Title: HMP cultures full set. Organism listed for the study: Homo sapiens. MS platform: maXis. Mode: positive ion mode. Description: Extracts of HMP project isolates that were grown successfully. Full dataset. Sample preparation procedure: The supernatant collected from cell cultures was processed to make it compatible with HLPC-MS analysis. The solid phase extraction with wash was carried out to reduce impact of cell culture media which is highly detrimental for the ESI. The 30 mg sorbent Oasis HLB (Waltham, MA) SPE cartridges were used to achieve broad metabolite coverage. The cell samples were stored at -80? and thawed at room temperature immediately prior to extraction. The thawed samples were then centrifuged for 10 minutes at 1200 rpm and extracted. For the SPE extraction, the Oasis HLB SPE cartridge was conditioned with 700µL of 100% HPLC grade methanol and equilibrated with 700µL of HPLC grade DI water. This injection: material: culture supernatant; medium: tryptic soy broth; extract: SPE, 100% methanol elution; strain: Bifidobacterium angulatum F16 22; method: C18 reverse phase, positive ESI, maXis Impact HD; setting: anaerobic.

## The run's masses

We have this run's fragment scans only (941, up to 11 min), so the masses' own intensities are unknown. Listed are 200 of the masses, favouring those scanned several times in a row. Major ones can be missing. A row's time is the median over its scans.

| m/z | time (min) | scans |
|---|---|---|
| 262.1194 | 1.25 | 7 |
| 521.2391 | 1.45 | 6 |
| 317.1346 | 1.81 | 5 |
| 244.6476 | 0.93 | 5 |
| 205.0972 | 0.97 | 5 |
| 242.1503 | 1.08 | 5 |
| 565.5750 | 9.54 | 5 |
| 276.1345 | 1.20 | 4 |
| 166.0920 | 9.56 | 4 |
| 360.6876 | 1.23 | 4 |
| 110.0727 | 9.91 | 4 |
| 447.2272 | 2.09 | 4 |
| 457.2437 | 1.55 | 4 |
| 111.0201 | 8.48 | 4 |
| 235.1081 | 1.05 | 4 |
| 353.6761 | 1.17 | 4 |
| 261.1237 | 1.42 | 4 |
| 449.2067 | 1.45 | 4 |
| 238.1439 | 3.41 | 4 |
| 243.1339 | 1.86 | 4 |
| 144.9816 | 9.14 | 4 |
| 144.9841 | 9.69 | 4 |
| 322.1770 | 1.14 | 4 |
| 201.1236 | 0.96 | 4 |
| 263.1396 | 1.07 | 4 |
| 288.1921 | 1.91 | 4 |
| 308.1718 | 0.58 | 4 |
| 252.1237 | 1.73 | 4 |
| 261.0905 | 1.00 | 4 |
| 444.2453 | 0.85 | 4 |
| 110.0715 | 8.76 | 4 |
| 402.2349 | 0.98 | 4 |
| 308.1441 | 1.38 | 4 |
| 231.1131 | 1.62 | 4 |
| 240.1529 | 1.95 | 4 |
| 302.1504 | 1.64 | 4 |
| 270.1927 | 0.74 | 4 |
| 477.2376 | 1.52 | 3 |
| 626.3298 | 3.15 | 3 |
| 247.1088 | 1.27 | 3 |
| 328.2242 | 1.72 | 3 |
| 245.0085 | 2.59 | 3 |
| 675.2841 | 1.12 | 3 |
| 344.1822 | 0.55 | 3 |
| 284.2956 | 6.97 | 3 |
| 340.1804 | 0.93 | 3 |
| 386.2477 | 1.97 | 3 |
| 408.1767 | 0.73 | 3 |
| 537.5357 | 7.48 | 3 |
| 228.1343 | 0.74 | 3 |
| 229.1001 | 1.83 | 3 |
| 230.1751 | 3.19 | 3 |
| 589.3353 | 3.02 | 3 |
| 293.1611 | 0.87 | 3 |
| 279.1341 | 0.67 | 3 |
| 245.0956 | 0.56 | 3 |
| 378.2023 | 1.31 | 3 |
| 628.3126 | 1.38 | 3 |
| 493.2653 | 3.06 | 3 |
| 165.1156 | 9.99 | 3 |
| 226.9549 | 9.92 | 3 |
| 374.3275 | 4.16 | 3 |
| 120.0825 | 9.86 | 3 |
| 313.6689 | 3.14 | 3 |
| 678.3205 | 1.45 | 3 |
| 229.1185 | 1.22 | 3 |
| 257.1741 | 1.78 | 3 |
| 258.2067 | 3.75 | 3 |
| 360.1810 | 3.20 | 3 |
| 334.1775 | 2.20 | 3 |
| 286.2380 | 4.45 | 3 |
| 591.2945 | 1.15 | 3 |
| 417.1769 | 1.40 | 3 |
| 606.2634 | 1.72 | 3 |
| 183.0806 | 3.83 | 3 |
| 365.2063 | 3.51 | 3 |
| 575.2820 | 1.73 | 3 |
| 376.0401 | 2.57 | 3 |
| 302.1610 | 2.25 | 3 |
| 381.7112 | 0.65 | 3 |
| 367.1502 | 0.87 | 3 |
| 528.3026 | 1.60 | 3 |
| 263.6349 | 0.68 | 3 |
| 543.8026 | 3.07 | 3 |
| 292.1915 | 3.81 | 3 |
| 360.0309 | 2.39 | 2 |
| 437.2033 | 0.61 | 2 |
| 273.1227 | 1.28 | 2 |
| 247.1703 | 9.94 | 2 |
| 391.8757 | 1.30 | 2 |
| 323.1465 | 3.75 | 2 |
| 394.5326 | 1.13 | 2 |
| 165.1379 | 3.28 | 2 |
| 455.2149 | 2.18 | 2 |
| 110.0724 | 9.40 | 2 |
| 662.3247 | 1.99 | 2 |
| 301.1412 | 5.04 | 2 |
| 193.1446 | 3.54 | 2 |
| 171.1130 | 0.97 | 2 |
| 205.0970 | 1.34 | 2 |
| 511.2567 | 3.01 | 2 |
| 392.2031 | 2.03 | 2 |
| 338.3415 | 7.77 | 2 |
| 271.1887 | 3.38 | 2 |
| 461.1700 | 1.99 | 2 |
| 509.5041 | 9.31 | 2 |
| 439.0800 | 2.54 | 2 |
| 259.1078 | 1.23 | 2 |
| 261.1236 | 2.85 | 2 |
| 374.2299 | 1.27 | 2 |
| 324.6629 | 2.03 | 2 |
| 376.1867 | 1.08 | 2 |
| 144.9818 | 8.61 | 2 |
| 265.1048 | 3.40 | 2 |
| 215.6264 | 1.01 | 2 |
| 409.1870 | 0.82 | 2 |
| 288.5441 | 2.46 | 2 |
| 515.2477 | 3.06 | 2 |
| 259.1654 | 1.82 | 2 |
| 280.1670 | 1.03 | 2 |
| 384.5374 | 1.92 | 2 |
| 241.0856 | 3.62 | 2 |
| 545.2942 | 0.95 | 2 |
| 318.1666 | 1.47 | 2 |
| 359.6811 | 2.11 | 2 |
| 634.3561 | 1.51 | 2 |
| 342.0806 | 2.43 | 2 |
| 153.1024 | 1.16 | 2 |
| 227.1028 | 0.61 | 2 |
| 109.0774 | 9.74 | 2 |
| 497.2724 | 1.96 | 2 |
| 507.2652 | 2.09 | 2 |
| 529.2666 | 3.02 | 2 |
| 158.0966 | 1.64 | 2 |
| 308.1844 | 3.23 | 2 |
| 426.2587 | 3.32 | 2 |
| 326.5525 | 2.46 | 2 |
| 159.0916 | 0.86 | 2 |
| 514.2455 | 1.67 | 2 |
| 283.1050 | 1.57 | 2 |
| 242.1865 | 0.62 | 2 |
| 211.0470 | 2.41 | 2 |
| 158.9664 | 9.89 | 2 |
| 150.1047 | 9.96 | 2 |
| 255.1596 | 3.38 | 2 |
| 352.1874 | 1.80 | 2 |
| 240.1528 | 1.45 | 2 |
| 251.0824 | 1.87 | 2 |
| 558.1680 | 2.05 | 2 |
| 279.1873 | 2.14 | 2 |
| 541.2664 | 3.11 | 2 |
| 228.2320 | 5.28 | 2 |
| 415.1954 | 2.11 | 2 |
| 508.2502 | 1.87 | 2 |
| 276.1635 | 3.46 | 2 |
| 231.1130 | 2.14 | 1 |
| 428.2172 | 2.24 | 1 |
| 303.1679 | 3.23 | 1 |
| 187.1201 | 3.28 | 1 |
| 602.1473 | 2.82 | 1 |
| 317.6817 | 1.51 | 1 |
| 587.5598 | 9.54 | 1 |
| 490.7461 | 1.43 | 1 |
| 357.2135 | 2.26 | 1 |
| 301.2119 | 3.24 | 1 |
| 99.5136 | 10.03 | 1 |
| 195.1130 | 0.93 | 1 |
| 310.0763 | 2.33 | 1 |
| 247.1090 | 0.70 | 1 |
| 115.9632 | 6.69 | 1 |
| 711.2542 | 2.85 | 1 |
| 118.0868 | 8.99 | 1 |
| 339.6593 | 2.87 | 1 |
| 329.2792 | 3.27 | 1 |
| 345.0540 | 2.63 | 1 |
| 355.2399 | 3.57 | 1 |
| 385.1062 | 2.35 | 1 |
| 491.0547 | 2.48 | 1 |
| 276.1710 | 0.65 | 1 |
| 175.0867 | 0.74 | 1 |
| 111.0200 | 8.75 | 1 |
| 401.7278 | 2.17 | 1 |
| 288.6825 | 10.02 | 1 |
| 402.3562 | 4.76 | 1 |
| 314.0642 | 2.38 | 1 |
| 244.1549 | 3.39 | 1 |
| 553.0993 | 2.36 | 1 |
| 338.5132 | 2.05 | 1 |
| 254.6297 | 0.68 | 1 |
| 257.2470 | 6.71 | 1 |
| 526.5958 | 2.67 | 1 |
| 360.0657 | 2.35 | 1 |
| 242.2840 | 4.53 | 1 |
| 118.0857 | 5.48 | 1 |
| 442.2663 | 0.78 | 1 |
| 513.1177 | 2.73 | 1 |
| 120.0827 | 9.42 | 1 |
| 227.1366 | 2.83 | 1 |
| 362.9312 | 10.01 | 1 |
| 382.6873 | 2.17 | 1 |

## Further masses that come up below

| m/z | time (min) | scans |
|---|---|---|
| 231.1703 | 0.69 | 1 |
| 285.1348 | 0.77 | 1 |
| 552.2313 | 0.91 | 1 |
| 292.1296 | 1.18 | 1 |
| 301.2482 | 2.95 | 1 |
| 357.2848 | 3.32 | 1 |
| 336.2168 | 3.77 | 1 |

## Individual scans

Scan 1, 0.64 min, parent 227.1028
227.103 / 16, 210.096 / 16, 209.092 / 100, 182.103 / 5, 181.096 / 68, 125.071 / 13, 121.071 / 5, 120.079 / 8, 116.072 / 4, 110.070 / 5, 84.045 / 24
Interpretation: Tentatively Cyclo(Pro-Glu), O=C(O)CCC1NC(=O)C2CCCN2C1=O or a related isomer (C10H14N2O4, [M+H]+). This scan alone may not settle the call. Estimated probability 0.62.
Assigned peaks: 227.103 precursor | 209.092 C10H13N2O3+ (H2O lost) | 181.096 C9H13N2O2+ (CH2O2 lost) | 125.071 C6H9N2O+ | 116.072 C5H10NO2+ | 84.045 C4H6NO+

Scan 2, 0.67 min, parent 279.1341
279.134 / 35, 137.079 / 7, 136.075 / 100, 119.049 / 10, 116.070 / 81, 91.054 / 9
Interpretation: Neutral formula C14H18N2O4 ([M+H]+); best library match tyrosyl-proline, SMILES NC(Cc1ccc(O)cc1)C(=O)N1CCCC1C(=O)O.
Assigned peaks: 279.134 precursor | 136.075 C8H10NO+ tyrosine immonium | 119.049 C8H7O+ | 116.070 C5H10NO2+ (piece *N1CCCC1C(=O)O) | 91.054 C7H7+ benzyl/tropylium

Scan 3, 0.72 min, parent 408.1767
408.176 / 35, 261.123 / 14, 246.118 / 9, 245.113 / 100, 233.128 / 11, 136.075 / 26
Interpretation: Likely Tyr-Pro-Glu, NC(Cc1ccc(O)cc1)C(=O)N1CCCC1C(=O)NC(CCC(=O)O)C(=O)O or a close isomer (C19H25N3O7, [M+H]+). Estimated probability 0.77. Class: Polypeptides.
Assigned peaks: 408.176 precursor | 261.123 C14H17N2O3+ | 245.113 C10H17N2O5+ | 233.128 C13H17N2O2+ | 136.075 C8H10NO+

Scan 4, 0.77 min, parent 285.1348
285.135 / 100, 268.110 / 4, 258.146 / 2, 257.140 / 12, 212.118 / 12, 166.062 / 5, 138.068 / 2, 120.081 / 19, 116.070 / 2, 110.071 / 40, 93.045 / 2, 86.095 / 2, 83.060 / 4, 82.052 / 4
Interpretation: Tentatively CYCLO(-HIS-PHE), O=C1NC(Cc2cnc[nH]2)C(=O)NC1Cc1ccccc1 or a related isomer (C15H16N4O2, [M+H]+). Estimated probability 0.70. Class: Carboxylic acids and derivatives.
Assigned peaks: 285.135 precursor | 268.110 C15H14N3O2+ (NH3 lost) | 257.140 C14H17N4O+ (CO lost) | 212.118 C13H14N3+ (C2H3NO2 lost) | 166.062 C7H8N3O2+ | 120.081 C8H10N+ | 116.070 C5H10NO2+ | 110.071 C5H8N3+ | 93.045 C5H5N2+ | 86.095 C5H12N+ | 83.060 C4H7N2+

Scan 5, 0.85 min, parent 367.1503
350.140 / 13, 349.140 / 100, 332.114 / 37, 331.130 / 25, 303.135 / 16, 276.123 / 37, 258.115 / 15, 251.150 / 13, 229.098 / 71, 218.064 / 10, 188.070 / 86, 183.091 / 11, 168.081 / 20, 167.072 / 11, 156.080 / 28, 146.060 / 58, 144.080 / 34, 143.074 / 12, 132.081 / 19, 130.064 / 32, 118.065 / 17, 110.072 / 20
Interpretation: Likely 1-beta-D-Glucopyranosyl-L-tryptophan, NC(Cc1cn(C2OC(CO)C(O)C(O)C2O)c2ccccc12)C(=O)O or a close isomer (C17H22N2O7, [M+H]+). Estimated probability 0.84.
Assigned peaks: 349.140 C17H21N2O6+ (H2O lost) | 332.114 C17H18NO6+ (H2O + NH3 lost) | 331.130 C17H19N2O5+ (2 H2O lost) | 303.135 C16H19N2O4+ (CH2O2 + H2O lost) | 276.123 C15H18NO4+ (C2H5NO3 lost) | 229.098 C13H13N2O2+ | 188.070 C11H10NO2+ | 183.091 C12H11N2+ | 168.081 C12H10N+ | 167.072 C12H9N+• | 156.080 C11H10N+ | 146.060 C9H8NO+ | 144.080 C10H10N+ | 143.074 C10H9N+• | 132.081 C9H10N+ | 130.064 C9H8N+ | 118.065 C8H8N+

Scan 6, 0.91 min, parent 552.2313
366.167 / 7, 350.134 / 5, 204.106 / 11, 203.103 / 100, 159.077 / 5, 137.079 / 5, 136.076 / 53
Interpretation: Tentatively CC(NC(=O)C(N)CC(=O)O)C(=O)NC(Cc1ccc(O)cc1)C(=O)N1CCCC1C(=O)NC(CO)C(=O)O or a related isomer (C24H33N5O10, [M+H]+). Estimated probability 0.55. Class: Polypeptides.
Assigned peaks: 350.134 C16H20N3O6+ | 203.103 C8H15N2O4+ | 159.077 C6H11N2O3+ | 136.076 C8H10NO+

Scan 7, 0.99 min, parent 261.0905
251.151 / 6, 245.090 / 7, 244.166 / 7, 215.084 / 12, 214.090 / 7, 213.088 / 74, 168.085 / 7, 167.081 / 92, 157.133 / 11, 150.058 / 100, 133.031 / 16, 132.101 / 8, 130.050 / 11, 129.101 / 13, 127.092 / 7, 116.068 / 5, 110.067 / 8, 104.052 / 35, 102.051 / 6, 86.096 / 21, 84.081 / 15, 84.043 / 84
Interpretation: C10H16N2O4S, seen as [M+H]+. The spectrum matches PyroGlu-Met, CSCCC(NC(=O)C1CCC(=O)N1)C(=O)O (MSI level 2).
Assigned peaks: 215.084 C9H15N2O2S+ (CH2O2 lost) | 213.088 C9H13N2O4+ (CH4S lost) | 167.081 C8H11N2O2+ (C2H6O2S lost) | 150.058 C5H12NO2S+ (piece *NC(CCSC)C(=O)O) | 133.031 C5H9O2S+ (piece *C(CCSC)C(=O)O) | 132.101 C6H14NO2+ | 130.050 C5H8NO3+ | 129.101 C6H13N2O+ | 104.052 C4H10NS+ | 86.096 C5H12N+ | 84.081 C5H10N+ | 84.043 C4H6NO+ (piece *C1CCC(=O)N1)

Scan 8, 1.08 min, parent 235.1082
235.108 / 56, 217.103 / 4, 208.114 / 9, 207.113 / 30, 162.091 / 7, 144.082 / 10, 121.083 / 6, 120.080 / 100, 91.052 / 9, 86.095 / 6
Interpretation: Likely CYCLO(-PHE-SER), O=C1NC(Cc2ccccc2)C(=O)NC1CO or a close isomer (C12H14N2O3, [M+H]+). Estimated probability 0.72. Class: Carboxylic acids and derivatives.
Assigned peaks: 235.108 precursor | 207.113 C11H15N2O2+ (CO lost) | 162.091 C10H12NO+ (C2H3NO2 lost) | 144.082 C10H10N+ (C2H5NO3 lost) | 120.080 C8H10N+

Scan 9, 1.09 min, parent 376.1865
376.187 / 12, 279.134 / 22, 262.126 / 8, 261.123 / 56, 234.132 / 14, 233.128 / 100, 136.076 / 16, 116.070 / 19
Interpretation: Likely Pro-Tyr-Pro, O=C(NC(Cc1ccc(O)cc1)C(=O)N1CCCC1C(=O)O)C1CCCN1 or a close isomer (C19H25N3O5, [M+H]+). Estimated probability 0.74.
Assigned peaks: 376.187 precursor | 279.134 C14H19N2O4+ (C5H7NO lost) | 261.123 C14H17N2O3+ | 233.128 C13H17N2O2+ | 136.076 C8H10NO+ | 116.070 C5H10NO2+

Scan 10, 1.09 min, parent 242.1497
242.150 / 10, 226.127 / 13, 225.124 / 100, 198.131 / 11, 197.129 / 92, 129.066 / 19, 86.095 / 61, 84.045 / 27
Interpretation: Tentatively CC(C)CC1NC(=O)C(CCC(N)=O)NC1=O or a related isomer (C11H19N3O3, [M+H]+). Estimated probability 0.62.
Assigned peaks: 242.150 precursor | 225.124 C11H17N2O3+ (NH3 lost) | 197.129 C10H17N2O2+ (CH3NO lost) | 129.066 C5H9N2O2+ | 86.095 C5H12N+ | 84.045 C4H6NO+

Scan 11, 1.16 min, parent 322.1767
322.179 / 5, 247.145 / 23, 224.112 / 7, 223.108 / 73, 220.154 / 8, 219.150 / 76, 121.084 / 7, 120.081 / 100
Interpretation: Likely Val-Phe-Gly, CC(C)C(N)C(=O)NC(Cc1ccccc1)C(=O)NCC(=O)O or a close isomer (C16H23N3O4, [M+H]+). Estimated probability 0.79. Class: Polypeptides.
Assigned peaks: 322.179 precursor | 247.145 C14H19N2O2+ (C2H5NO2 lost) | 223.108 C11H15N2O3+ (C5H9NO lost) | 219.150 C13H19N2O+ | 120.081 C8H10N+

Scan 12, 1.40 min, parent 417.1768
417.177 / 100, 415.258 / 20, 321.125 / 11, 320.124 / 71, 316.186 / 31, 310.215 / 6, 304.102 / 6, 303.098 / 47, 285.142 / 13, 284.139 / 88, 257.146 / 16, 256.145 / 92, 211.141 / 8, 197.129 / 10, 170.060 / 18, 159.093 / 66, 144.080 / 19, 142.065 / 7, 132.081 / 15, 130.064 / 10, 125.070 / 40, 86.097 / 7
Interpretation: Likely O=C(O)CC(NC(=O)C(Cc1c[nH]c2ccccc12)NC(=O)C1CCCN1)C(=O)O or a close isomer (C20H24N4O6, [M+H]+). Estimated probability 0.78.
Assigned peaks: 417.177 precursor | 320.124 C15H18N3O5+ (C5H7NO lost) | 316.186 C17H24N4O2+• | 303.098 C15H15N2O5+ | 284.139 C16H18N3O2+ | 256.145 C15H18N3O+ | 197.129 C10H17N2O2+ | 170.060 C11H8NO+ | 144.080 C10H10N+ | 142.065 C10H8N+ | 132.081 C9H10N+ | 125.070 C6H9N2O+ | 86.097 C5H12N+

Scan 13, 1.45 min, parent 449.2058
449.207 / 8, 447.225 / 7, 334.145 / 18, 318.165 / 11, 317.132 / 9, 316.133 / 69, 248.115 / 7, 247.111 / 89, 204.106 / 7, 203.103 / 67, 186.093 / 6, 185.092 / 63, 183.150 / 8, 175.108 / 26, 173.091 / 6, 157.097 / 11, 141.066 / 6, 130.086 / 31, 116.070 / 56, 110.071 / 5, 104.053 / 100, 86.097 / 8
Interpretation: Likely CSCCC(NC(=O)C(NC(=O)C(N)C(C)O)C(C)O)C(=O)N1CCCC1C(=O)O or a close isomer (C18H32N4O7S, [M+H]+). Estimated probability 0.78. Class: Carboxylic acids and derivatives.
Assigned peaks: 449.207 precursor | 316.133 C13H22N3O4S+ | 247.111 C10H19N2O3S+ | 203.103 C8H15N2O4+ | 185.092 C8H13N2O3+ | 183.150 C10H19N2O+ | 175.108 C7H15N2O3+ | 173.091 C7H13N2O3+ | 157.097 C7H13N2O2+ | 141.066 C6H9N2O2+ | 130.086 C6H12NO2+ | 116.070 C5H10NO2+ | 110.071 C5H8N3+ | 104.053 C4H10NS+ | 86.097 C5H12N+

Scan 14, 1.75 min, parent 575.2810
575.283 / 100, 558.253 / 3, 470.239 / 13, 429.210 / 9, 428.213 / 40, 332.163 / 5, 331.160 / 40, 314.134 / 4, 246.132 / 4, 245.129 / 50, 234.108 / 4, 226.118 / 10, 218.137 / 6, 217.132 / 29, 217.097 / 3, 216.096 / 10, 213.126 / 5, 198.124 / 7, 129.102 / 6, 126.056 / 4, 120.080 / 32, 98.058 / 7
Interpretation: Likely NC(=O)CCC(NC(=O)C1CCCN1C(=O)C1CCCN1C(=O)C(N)Cc1ccccc1)C(=O)NC(CO)C(=O)O or a close isomer (C27H38N6O8, [M+H]+). Estimated probability 0.75. Class: Polypeptides.
Assigned peaks: 575.283 precursor | 558.253 C27H36N5O8+ (NH3 lost) | 470.239 C24H32N5O5+ | 428.213 C18H30N5O7+ | 331.160 C13H23N4O6+ | 314.134 C13H20N3O6+ | 245.129 C14H17N2O2+ | 234.108 C8H16N3O5+ | 226.118 C10H16N3O3+ | 217.132 C13H17N2O+ | 213.126 C15H17O+ | 198.124 C9H16N3O2+ | 129.102 C6H13N2O+ | 126.056 C6H8NO2+ | 120.080 C8H10N+

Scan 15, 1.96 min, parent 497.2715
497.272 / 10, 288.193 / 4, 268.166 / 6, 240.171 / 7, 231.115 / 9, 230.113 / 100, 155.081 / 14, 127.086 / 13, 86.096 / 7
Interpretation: Tentatively CCC(C)C(NC(=O)C1CCCN1C(=O)CN)C(=O)N1CCCC1C(=O)NC(CC(N)=O)C(=O)O or a related isomer (C22H36N6O7, [M+H]+). Estimated probability 0.52. Class: Polypeptides.
Assigned peaks: 268.166 C13H22N3O3+ | 240.171 C12H22N3O2+ | 230.113 C9H16N3O4+ | 155.081 C7H11N2O2+ | 127.086 C6H11N2O+ | 86.096 C5H12N+

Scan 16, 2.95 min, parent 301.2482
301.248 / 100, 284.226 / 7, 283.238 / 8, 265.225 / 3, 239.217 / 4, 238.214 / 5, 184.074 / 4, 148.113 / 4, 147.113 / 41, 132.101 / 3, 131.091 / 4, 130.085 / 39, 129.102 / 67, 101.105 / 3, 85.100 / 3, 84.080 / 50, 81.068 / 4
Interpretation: Tentatively Lys-C10:0, CCCCCCCCCC(=O)NC(CCCCN)C(=O)O (C16H32N2O3, [M+H]+). Estimated probability 0.64. Class: Carboxylic acids and derivatives.
Assigned peaks: 301.248 precursor | 283.238 C16H31N2O2+ (H2O lost) | 265.225 C16H29N2O+ (2 H2O lost) | 148.113 C10H14N+ | 147.113 C6H15N2O2+ | 132.101 C6H14NO2+ | 130.085 C6H12NO2+ | 129.102 C6H13N2O+ | 85.100 C6H13+ | 84.080 C5H10N+
Chance of each structure for C16H32N2O3 [M+H]+: Lys-C10:0, CCCCCCCCCC(=O)NC(CCCCN)C(=O)O: 0.64 | something else: 0.36

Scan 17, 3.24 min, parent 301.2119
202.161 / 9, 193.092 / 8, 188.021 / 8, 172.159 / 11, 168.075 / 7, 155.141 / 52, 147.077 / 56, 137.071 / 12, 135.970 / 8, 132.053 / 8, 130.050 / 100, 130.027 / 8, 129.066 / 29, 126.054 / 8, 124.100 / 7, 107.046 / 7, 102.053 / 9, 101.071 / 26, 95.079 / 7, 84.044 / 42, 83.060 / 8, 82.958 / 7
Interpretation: Tentatively Gln-C10:0, CCCCCCCCCC(=O)NC(CCC(N)=O)C(=O)O or a related isomer (C15H28N2O4, [M+H]+). Estimated probability 0.58. Class: Carboxylic acids and derivatives.
Assigned peaks: 147.077 C5H11N2O3+ | 137.071 C7H9N2O+ | 130.050 C5H8NO3+ | 129.066 C5H9N2O2+ | 126.054 C6H8NO2+ | 101.071 C4H9N2O+ | 84.044 C4H6NO+ | 83.060 C4H7N2+
Chance of each structure for C15H28N2O4 [M+H]+: Gln-C10:0, CCCCCCCCCC(=O)NC(CCC(N)=O)C(=O)O: 0.21 | something else: 0.79

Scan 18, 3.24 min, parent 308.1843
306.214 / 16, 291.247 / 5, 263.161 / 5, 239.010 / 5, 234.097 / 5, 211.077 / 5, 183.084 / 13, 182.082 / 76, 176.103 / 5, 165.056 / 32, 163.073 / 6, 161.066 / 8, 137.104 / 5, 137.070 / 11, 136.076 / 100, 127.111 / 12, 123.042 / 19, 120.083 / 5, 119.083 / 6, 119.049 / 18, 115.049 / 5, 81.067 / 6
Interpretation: Likely Tyr-C8:0, CCCCCCCC(=O)NC(Cc1ccc(O)cc1)C(=O)O or a close isomer (C17H25NO4, [M+H]+). This scan alone may not settle the call. Estimated probability 0.70.
Assigned peaks: 182.082 C9H12NO3+ | 165.056 C12H7N+• | 136.076 C8H10NO+ | 127.111 C8H15O+ | 119.049 C8H7O+
Chance of each structure for C17H25NO4 [M+H]+: Tyr-C8:0, CCCCCCCC(=O)NC(Cc1ccc(O)cc1)C(=O)O: 0.38 | something else: 0.62

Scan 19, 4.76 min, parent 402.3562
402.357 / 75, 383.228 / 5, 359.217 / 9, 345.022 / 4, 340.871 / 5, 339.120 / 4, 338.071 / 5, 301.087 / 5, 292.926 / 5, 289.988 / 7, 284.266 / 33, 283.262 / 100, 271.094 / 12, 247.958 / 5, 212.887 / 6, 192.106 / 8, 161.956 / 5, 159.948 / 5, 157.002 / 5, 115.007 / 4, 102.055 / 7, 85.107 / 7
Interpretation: Tentatively 2-hexadecanoyloxyethyl-bis(2-hydroxyethyl)-methylazanium, CCCCCCCCCCCCCCCC(=O)OCC[N+](C)(CCO)CCO or a related isomer (C23H48NO4, [M]+). This scan alone may not settle the call. Estimated probability 0.64.
Assigned peaks: 402.357 precursor | 283.262 C18H35O2+ | 102.055 C4H8NO2+

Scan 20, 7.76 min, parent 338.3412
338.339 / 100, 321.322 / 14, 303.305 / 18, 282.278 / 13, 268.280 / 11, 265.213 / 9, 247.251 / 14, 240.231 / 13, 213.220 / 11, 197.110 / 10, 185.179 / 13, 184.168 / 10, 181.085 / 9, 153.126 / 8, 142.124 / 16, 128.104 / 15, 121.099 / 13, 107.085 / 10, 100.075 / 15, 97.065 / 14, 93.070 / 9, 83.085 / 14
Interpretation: A weak lead: FA 22:1 amide, C22H43NO, [M+H]+.

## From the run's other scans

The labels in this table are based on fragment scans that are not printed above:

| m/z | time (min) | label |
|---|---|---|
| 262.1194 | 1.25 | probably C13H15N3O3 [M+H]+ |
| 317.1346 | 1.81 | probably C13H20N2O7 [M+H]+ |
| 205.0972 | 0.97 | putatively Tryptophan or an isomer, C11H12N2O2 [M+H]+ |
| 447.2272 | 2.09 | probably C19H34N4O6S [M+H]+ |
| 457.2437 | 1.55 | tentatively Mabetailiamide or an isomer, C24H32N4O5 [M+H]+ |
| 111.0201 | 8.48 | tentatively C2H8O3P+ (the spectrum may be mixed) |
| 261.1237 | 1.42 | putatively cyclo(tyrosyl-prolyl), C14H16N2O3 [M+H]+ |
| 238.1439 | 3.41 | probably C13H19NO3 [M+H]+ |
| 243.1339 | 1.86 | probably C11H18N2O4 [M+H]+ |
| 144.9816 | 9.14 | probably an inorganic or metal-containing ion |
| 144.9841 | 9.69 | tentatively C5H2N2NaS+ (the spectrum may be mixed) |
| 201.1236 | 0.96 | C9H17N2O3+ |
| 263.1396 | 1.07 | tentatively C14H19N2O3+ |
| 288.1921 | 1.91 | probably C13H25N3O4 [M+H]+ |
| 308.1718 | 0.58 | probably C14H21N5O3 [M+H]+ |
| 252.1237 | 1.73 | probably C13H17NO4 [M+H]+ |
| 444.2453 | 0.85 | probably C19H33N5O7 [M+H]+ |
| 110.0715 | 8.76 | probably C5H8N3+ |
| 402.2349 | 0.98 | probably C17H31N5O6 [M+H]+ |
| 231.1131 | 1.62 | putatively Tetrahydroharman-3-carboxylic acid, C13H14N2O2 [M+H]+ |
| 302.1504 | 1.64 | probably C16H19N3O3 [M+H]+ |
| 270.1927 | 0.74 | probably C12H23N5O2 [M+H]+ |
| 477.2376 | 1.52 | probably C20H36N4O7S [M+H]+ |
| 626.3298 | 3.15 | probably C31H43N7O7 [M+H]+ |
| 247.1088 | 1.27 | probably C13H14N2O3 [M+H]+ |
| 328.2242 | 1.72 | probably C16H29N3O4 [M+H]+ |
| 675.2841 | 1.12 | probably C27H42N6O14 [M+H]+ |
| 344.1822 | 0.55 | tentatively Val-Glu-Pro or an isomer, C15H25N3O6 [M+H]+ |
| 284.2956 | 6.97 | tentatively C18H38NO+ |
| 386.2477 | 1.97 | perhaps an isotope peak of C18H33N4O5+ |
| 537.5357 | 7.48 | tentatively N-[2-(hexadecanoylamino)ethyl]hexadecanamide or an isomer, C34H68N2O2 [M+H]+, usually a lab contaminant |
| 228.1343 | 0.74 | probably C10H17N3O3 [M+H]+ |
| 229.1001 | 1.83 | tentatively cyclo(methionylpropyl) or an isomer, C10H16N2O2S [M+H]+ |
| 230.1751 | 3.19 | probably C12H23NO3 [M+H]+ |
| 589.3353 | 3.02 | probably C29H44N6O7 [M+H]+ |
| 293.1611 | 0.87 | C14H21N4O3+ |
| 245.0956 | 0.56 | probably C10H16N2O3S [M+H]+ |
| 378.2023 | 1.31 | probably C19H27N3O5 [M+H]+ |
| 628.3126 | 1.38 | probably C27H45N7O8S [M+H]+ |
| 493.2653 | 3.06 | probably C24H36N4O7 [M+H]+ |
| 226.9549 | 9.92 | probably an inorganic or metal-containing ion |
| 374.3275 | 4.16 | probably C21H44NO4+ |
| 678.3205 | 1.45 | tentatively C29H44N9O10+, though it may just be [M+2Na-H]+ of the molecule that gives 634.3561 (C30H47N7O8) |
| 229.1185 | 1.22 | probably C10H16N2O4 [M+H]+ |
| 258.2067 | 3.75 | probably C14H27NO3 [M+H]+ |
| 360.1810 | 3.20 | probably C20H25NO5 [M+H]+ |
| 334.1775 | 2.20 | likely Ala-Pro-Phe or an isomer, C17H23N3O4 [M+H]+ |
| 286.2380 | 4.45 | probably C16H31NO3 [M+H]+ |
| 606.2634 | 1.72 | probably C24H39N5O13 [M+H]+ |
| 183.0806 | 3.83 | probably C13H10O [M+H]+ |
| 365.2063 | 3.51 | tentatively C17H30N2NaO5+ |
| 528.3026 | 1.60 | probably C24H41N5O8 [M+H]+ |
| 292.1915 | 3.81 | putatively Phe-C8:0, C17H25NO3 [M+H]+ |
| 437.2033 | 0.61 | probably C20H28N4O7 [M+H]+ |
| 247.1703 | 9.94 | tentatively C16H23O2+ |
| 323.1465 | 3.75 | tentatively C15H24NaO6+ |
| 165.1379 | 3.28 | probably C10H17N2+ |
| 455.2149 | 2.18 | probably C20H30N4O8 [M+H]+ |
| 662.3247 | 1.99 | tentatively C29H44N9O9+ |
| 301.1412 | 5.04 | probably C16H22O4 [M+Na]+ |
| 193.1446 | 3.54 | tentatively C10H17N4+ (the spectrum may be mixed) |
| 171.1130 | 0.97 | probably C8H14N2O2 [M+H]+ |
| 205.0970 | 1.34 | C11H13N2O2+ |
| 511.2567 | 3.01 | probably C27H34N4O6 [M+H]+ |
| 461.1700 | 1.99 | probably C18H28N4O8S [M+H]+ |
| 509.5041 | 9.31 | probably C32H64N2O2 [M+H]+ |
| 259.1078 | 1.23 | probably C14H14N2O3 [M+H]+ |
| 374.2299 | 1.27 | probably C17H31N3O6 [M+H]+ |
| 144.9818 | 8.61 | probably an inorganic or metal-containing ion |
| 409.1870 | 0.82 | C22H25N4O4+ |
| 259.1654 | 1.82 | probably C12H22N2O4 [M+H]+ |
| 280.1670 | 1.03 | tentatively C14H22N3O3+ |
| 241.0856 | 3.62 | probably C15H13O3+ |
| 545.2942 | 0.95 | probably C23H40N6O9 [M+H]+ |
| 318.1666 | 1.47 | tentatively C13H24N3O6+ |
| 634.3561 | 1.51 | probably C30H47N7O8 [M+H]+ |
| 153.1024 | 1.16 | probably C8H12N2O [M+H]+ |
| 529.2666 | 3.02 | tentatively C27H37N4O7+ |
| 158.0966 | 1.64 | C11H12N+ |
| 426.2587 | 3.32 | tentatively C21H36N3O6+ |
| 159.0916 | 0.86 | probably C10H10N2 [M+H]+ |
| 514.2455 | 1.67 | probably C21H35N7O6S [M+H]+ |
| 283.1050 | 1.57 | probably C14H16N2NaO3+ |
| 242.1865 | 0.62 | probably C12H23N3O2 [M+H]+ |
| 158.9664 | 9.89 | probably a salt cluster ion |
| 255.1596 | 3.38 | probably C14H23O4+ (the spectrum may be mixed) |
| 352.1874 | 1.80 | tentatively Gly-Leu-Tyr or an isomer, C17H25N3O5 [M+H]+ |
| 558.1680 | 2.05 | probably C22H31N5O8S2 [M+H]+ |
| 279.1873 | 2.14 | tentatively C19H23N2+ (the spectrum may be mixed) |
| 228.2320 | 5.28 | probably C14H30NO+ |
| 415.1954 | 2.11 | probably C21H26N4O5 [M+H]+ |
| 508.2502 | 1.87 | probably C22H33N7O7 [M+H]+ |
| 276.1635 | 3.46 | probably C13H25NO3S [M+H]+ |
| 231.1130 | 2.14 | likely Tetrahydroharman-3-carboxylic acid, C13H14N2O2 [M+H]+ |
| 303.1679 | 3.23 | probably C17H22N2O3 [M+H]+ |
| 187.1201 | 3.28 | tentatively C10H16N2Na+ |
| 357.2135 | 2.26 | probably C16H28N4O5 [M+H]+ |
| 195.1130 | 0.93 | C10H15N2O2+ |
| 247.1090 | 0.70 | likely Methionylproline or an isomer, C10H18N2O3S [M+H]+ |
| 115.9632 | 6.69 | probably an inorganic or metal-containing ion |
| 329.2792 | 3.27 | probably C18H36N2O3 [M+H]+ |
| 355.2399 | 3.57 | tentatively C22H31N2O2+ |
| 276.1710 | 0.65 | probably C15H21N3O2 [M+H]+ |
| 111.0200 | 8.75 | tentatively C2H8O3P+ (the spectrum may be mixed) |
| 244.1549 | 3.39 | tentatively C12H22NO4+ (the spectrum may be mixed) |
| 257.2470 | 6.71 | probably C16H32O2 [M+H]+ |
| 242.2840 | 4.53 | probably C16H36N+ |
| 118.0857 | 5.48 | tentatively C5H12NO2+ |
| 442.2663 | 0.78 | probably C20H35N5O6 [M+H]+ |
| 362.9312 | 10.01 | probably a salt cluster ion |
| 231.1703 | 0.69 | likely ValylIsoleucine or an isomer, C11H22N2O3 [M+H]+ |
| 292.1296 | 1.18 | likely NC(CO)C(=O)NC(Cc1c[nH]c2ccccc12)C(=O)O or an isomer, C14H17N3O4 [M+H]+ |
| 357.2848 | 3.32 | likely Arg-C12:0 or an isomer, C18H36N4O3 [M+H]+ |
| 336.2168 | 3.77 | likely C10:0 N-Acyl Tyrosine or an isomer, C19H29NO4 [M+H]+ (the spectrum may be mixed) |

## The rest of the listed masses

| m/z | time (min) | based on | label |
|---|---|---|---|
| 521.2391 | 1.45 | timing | probably [2M+H]+ of the molecule that gives 261.1237 (putatively cyclo(tyrosyl-prolyl)) |
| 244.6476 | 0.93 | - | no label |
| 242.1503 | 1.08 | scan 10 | tentatively CC(C)CC1NC(=O)C(CCC(N)=O)NC1=O or an isomer, C11H19N3O3 [M+H]+ |
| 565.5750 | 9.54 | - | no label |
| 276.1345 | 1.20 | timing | probably [M+NH4]+ of the molecule that gives 259.1078 (C14H14N2O3) |
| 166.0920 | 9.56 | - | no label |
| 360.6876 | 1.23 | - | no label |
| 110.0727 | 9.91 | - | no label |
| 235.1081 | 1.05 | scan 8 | likely CYCLO(-PHE-SER) or an isomer, C12H14N2O3 [M+H]+ |
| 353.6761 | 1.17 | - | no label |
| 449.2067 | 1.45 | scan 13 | likely CSCCC(NC(=O)C(NC(=O)C(N)C(C)O)C(C)O)C(=O)N1CCCC1C(=O)O or an isomer, C18H32N4O7S [M+H]+ |
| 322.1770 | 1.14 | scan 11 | likely Val-Phe-Gly or an isomer, C16H23N3O4 [M+H]+ |
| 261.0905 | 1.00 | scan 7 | putatively PyroGlu-Met, C10H16N2O4S [M+H]+ |
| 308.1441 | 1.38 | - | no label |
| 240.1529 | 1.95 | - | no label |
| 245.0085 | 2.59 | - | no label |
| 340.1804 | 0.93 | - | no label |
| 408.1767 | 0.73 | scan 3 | likely Tyr-Pro-Glu or an isomer, C19H25N3O7 [M+H]+ |
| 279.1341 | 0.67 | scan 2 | putatively tyrosyl-proline, C14H18N2O4 [M+H]+ |
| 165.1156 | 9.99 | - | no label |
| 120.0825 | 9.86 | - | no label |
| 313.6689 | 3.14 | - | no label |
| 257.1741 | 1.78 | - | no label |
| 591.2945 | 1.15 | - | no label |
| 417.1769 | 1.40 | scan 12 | likely O=C(O)CC(NC(=O)C(Cc1c[nH]c2ccccc12)NC(=O)C1CCCN1)C(=O)O or an isomer, C20H24N4O6 [M+H]+ |
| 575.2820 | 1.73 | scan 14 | likely NC(=O)CCC(NC(=O)C1CCCN1C(=O)C1CCCN1C(=O)C(N)Cc1ccccc1)C(=O)NC(CO)C(=O)O or an isomer, C27H38N6O8 [M+H]+ |
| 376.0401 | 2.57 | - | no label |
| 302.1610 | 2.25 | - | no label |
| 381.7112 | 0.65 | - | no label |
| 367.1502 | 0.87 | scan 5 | likely 1-beta-D-Glucopyranosyl-L-tryptophan or an isomer, C17H22N2O7 [M+H]+ |
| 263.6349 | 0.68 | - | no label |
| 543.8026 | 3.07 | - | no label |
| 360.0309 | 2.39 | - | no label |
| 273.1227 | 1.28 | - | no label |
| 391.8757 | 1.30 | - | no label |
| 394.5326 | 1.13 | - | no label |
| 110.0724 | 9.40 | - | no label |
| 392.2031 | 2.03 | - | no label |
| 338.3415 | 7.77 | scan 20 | tentatively FA 22:1 amide, C22H43NO [M+H]+, usually a lab contaminant |
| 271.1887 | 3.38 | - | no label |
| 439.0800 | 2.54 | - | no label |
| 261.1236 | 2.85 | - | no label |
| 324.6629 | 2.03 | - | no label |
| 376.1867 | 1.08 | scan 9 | likely Pro-Tyr-Pro or an isomer, C19H25N3O5 [M+H]+ |
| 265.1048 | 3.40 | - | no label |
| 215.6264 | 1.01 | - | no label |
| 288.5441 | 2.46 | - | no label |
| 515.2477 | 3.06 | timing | probably [M+Na]+ of the molecule that gives 493.2653 (C24H36N4O7) |
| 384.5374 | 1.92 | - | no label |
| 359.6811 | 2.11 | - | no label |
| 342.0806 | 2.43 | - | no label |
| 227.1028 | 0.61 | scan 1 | tentatively Cyclo(Pro-Glu) or an isomer, C10H14N2O4 [M+H]+ |
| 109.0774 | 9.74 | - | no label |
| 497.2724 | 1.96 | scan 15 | tentatively CCC(C)C(NC(=O)C1CCCN1C(=O)CN)C(=O)N1CCCC1C(=O)NC(CC(N)=O)C(=O)O or an isomer, C22H36N6O7 [M+H]+ |
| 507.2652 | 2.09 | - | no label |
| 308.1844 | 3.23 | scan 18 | likely Tyr-C8:0 or an isomer, C17H25NO4 [M+H]+ |
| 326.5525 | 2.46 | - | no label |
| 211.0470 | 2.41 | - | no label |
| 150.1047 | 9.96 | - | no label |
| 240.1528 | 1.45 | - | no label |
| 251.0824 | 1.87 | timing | probably [M+Na]+ of the molecule that gives 229.1001 (tentatively cyclo(methionylpropyl) or an isomer) |
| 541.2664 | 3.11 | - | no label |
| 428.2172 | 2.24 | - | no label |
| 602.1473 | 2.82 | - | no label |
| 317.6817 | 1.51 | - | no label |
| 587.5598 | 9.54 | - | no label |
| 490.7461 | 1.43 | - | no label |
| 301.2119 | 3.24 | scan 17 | tentatively Gln-C10:0 or an isomer, C15H28N2O4 [M+H]+ |
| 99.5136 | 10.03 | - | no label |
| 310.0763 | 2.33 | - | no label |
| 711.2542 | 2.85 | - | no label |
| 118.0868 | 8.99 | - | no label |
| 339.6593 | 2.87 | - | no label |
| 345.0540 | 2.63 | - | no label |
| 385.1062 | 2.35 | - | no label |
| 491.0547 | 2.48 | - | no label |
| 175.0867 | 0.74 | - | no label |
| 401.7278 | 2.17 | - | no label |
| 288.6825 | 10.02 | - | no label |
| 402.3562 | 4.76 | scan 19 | tentatively 2-hexadecanoyloxyethyl-bis(2-hydroxyethyl)-methylazanium or an isomer, C23H48NO4 [M]+, usually a lab contaminant |
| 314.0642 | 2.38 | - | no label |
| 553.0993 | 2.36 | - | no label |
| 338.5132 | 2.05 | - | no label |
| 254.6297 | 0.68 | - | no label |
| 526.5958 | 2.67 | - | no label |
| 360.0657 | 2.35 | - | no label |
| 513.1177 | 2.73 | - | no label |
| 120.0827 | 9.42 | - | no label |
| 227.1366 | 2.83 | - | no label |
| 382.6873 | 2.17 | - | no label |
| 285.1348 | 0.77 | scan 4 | tentatively CYCLO(-HIS-PHE) or an isomer, C15H16N4O2 [M+H]+ |
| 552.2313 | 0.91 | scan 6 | tentatively CC(NC(=O)C(N)CC(=O)O)C(=O)NC(Cc1ccc(O)cc1)C(=O)N1CCCC1C(=O)NC(CO)C(=O)O or an isomer, C24H33N5O10 [M+H]+ |
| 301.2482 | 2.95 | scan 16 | tentatively Lys-C10:0, C16H32N2O3 [M+H]+ |

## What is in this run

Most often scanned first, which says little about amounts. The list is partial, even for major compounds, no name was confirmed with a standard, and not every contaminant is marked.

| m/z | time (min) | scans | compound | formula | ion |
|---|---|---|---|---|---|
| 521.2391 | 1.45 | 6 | putatively cyclo(tyrosyl-prolyl) | C14H16N2O3 | probably [2M+H]+ |
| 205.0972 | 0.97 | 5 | putatively Tryptophan or an isomer | C11H12N2O2 | [M+H]+ |
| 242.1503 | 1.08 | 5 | tentatively CC(C)CC1NC(=O)C(CCC(N)=O)NC1=O or an isomer | C11H19N3O3 | [M+H]+ |
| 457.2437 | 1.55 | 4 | tentatively Mabetailiamide or an isomer | C24H32N4O5 | [M+H]+ |
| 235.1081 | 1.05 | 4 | likely CYCLO(-PHE-SER) or an isomer | C12H14N2O3 | [M+H]+ |
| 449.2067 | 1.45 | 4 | likely CSCCC(NC(=O)C(NC(=O)C(N)C(C)O)C(C)O)C(=O)N1CCCC1C(=O)O or an isomer | C18H32N4O7S | [M+H]+ |
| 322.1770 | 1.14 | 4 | likely Val-Phe-Gly or an isomer | C16H23N3O4 | [M+H]+ |
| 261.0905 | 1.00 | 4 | putatively PyroGlu-Met | C10H16N2O4S | [M+H]+ |
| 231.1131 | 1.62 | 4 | putatively Tetrahydroharman-3-carboxylic acid | C13H14N2O2 | [M+H]+ |
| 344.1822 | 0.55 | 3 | tentatively Val-Glu-Pro or an isomer | C15H25N3O6 | [M+H]+ |
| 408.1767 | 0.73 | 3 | likely Tyr-Pro-Glu or an isomer | C19H25N3O7 | [M+H]+ |
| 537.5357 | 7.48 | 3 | tentatively N-[2-(hexadecanoylamino)ethyl]hexadecanamide or an isomer, usually a lab contaminant | C34H68N2O2 | [M+H]+ |
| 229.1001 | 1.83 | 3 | tentatively cyclo(methionylpropyl) or an isomer | C10H16N2O2S | [M+H]+ |
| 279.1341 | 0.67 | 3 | putatively tyrosyl-proline | C14H18N2O4 | [M+H]+ |
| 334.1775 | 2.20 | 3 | likely Ala-Pro-Phe or an isomer | C17H23N3O4 | [M+H]+ |
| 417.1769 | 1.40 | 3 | likely O=C(O)CC(NC(=O)C(Cc1c[nH]c2ccccc12)NC(=O)C1CCCN1)C(=O)O or an isomer | C20H24N4O6 | [M+H]+ |
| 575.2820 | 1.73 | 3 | likely NC(=O)CCC(NC(=O)C1CCCN1C(=O)C1CCCN1C(=O)C(N)Cc1ccccc1)C(=O)NC(CO)C(=O)O or an isomer | C27H38N6O8 | [M+H]+ |
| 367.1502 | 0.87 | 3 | likely 1-beta-D-Glucopyranosyl-L-tryptophan or an isomer | C17H22N2O7 | [M+H]+ |
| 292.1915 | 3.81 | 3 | putatively Phe-C8:0 | C17H25NO3 | [M+H]+ |
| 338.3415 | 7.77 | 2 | tentatively FA 22:1 amide, usually a lab contaminant | C22H43NO | [M+H]+ |
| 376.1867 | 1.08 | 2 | likely Pro-Tyr-Pro or an isomer | C19H25N3O5 | [M+H]+ |
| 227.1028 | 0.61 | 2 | tentatively Cyclo(Pro-Glu) or an isomer | C10H14N2O4 | [M+H]+ |
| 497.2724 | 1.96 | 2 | tentatively CCC(C)C(NC(=O)C1CCCN1C(=O)CN)C(=O)N1CCCC1C(=O)NC(CC(N)=O)C(=O)O or an isomer | C22H36N6O7 | [M+H]+ |
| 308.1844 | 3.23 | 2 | likely Tyr-C8:0 or an isomer | C17H25NO4 | [M+H]+ |
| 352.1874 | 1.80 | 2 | tentatively Gly-Leu-Tyr or an isomer | C17H25N3O5 | [M+H]+ |
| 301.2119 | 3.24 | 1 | tentatively Gln-C10:0 or an isomer | C15H28N2O4 | [M+H]+ |
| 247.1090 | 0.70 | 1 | likely Methionylproline or an isomer | C10H18N2O3S | [M+H]+ |
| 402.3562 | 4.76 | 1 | tentatively 2-hexadecanoyloxyethyl-bis(2-hydroxyethyl)-methylazanium or an isomer, usually a lab contaminant | C23H48NO4 | [M]+ |
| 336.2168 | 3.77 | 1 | likely C10:0 N-Acyl Tyrosine or an isomer (the spectrum may be mixed) | C19H29NO4 | [M+H]+ |
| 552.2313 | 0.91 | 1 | tentatively CC(NC(=O)C(N)CC(=O)O)C(=O)NC(Cc1ccc(O)cc1)C(=O)N1CCCC1C(=O)NC(CO)C(=O)O or an isomer | C24H33N5O10 | [M+H]+ |
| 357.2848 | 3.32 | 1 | likely Arg-C12:0 or an isomer | C18H36N4O3 | [M+H]+ |
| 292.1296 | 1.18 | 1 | likely NC(CO)C(=O)NC(Cc1c[nH]c2ccccc12)C(=O)O or an isomer | C14H17N3O4 | [M+H]+ |
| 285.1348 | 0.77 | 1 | tentatively CYCLO(-HIS-PHE) or an isomer | C15H16N4O2 | [M+H]+ |
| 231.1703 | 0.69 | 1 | likely ValylIsoleucine or an isomer | C11H22N2O3 | [M+H]+ |
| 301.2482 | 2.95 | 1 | tentatively Lys-C10:0 | C16H32N2O3 | [M+H]+ |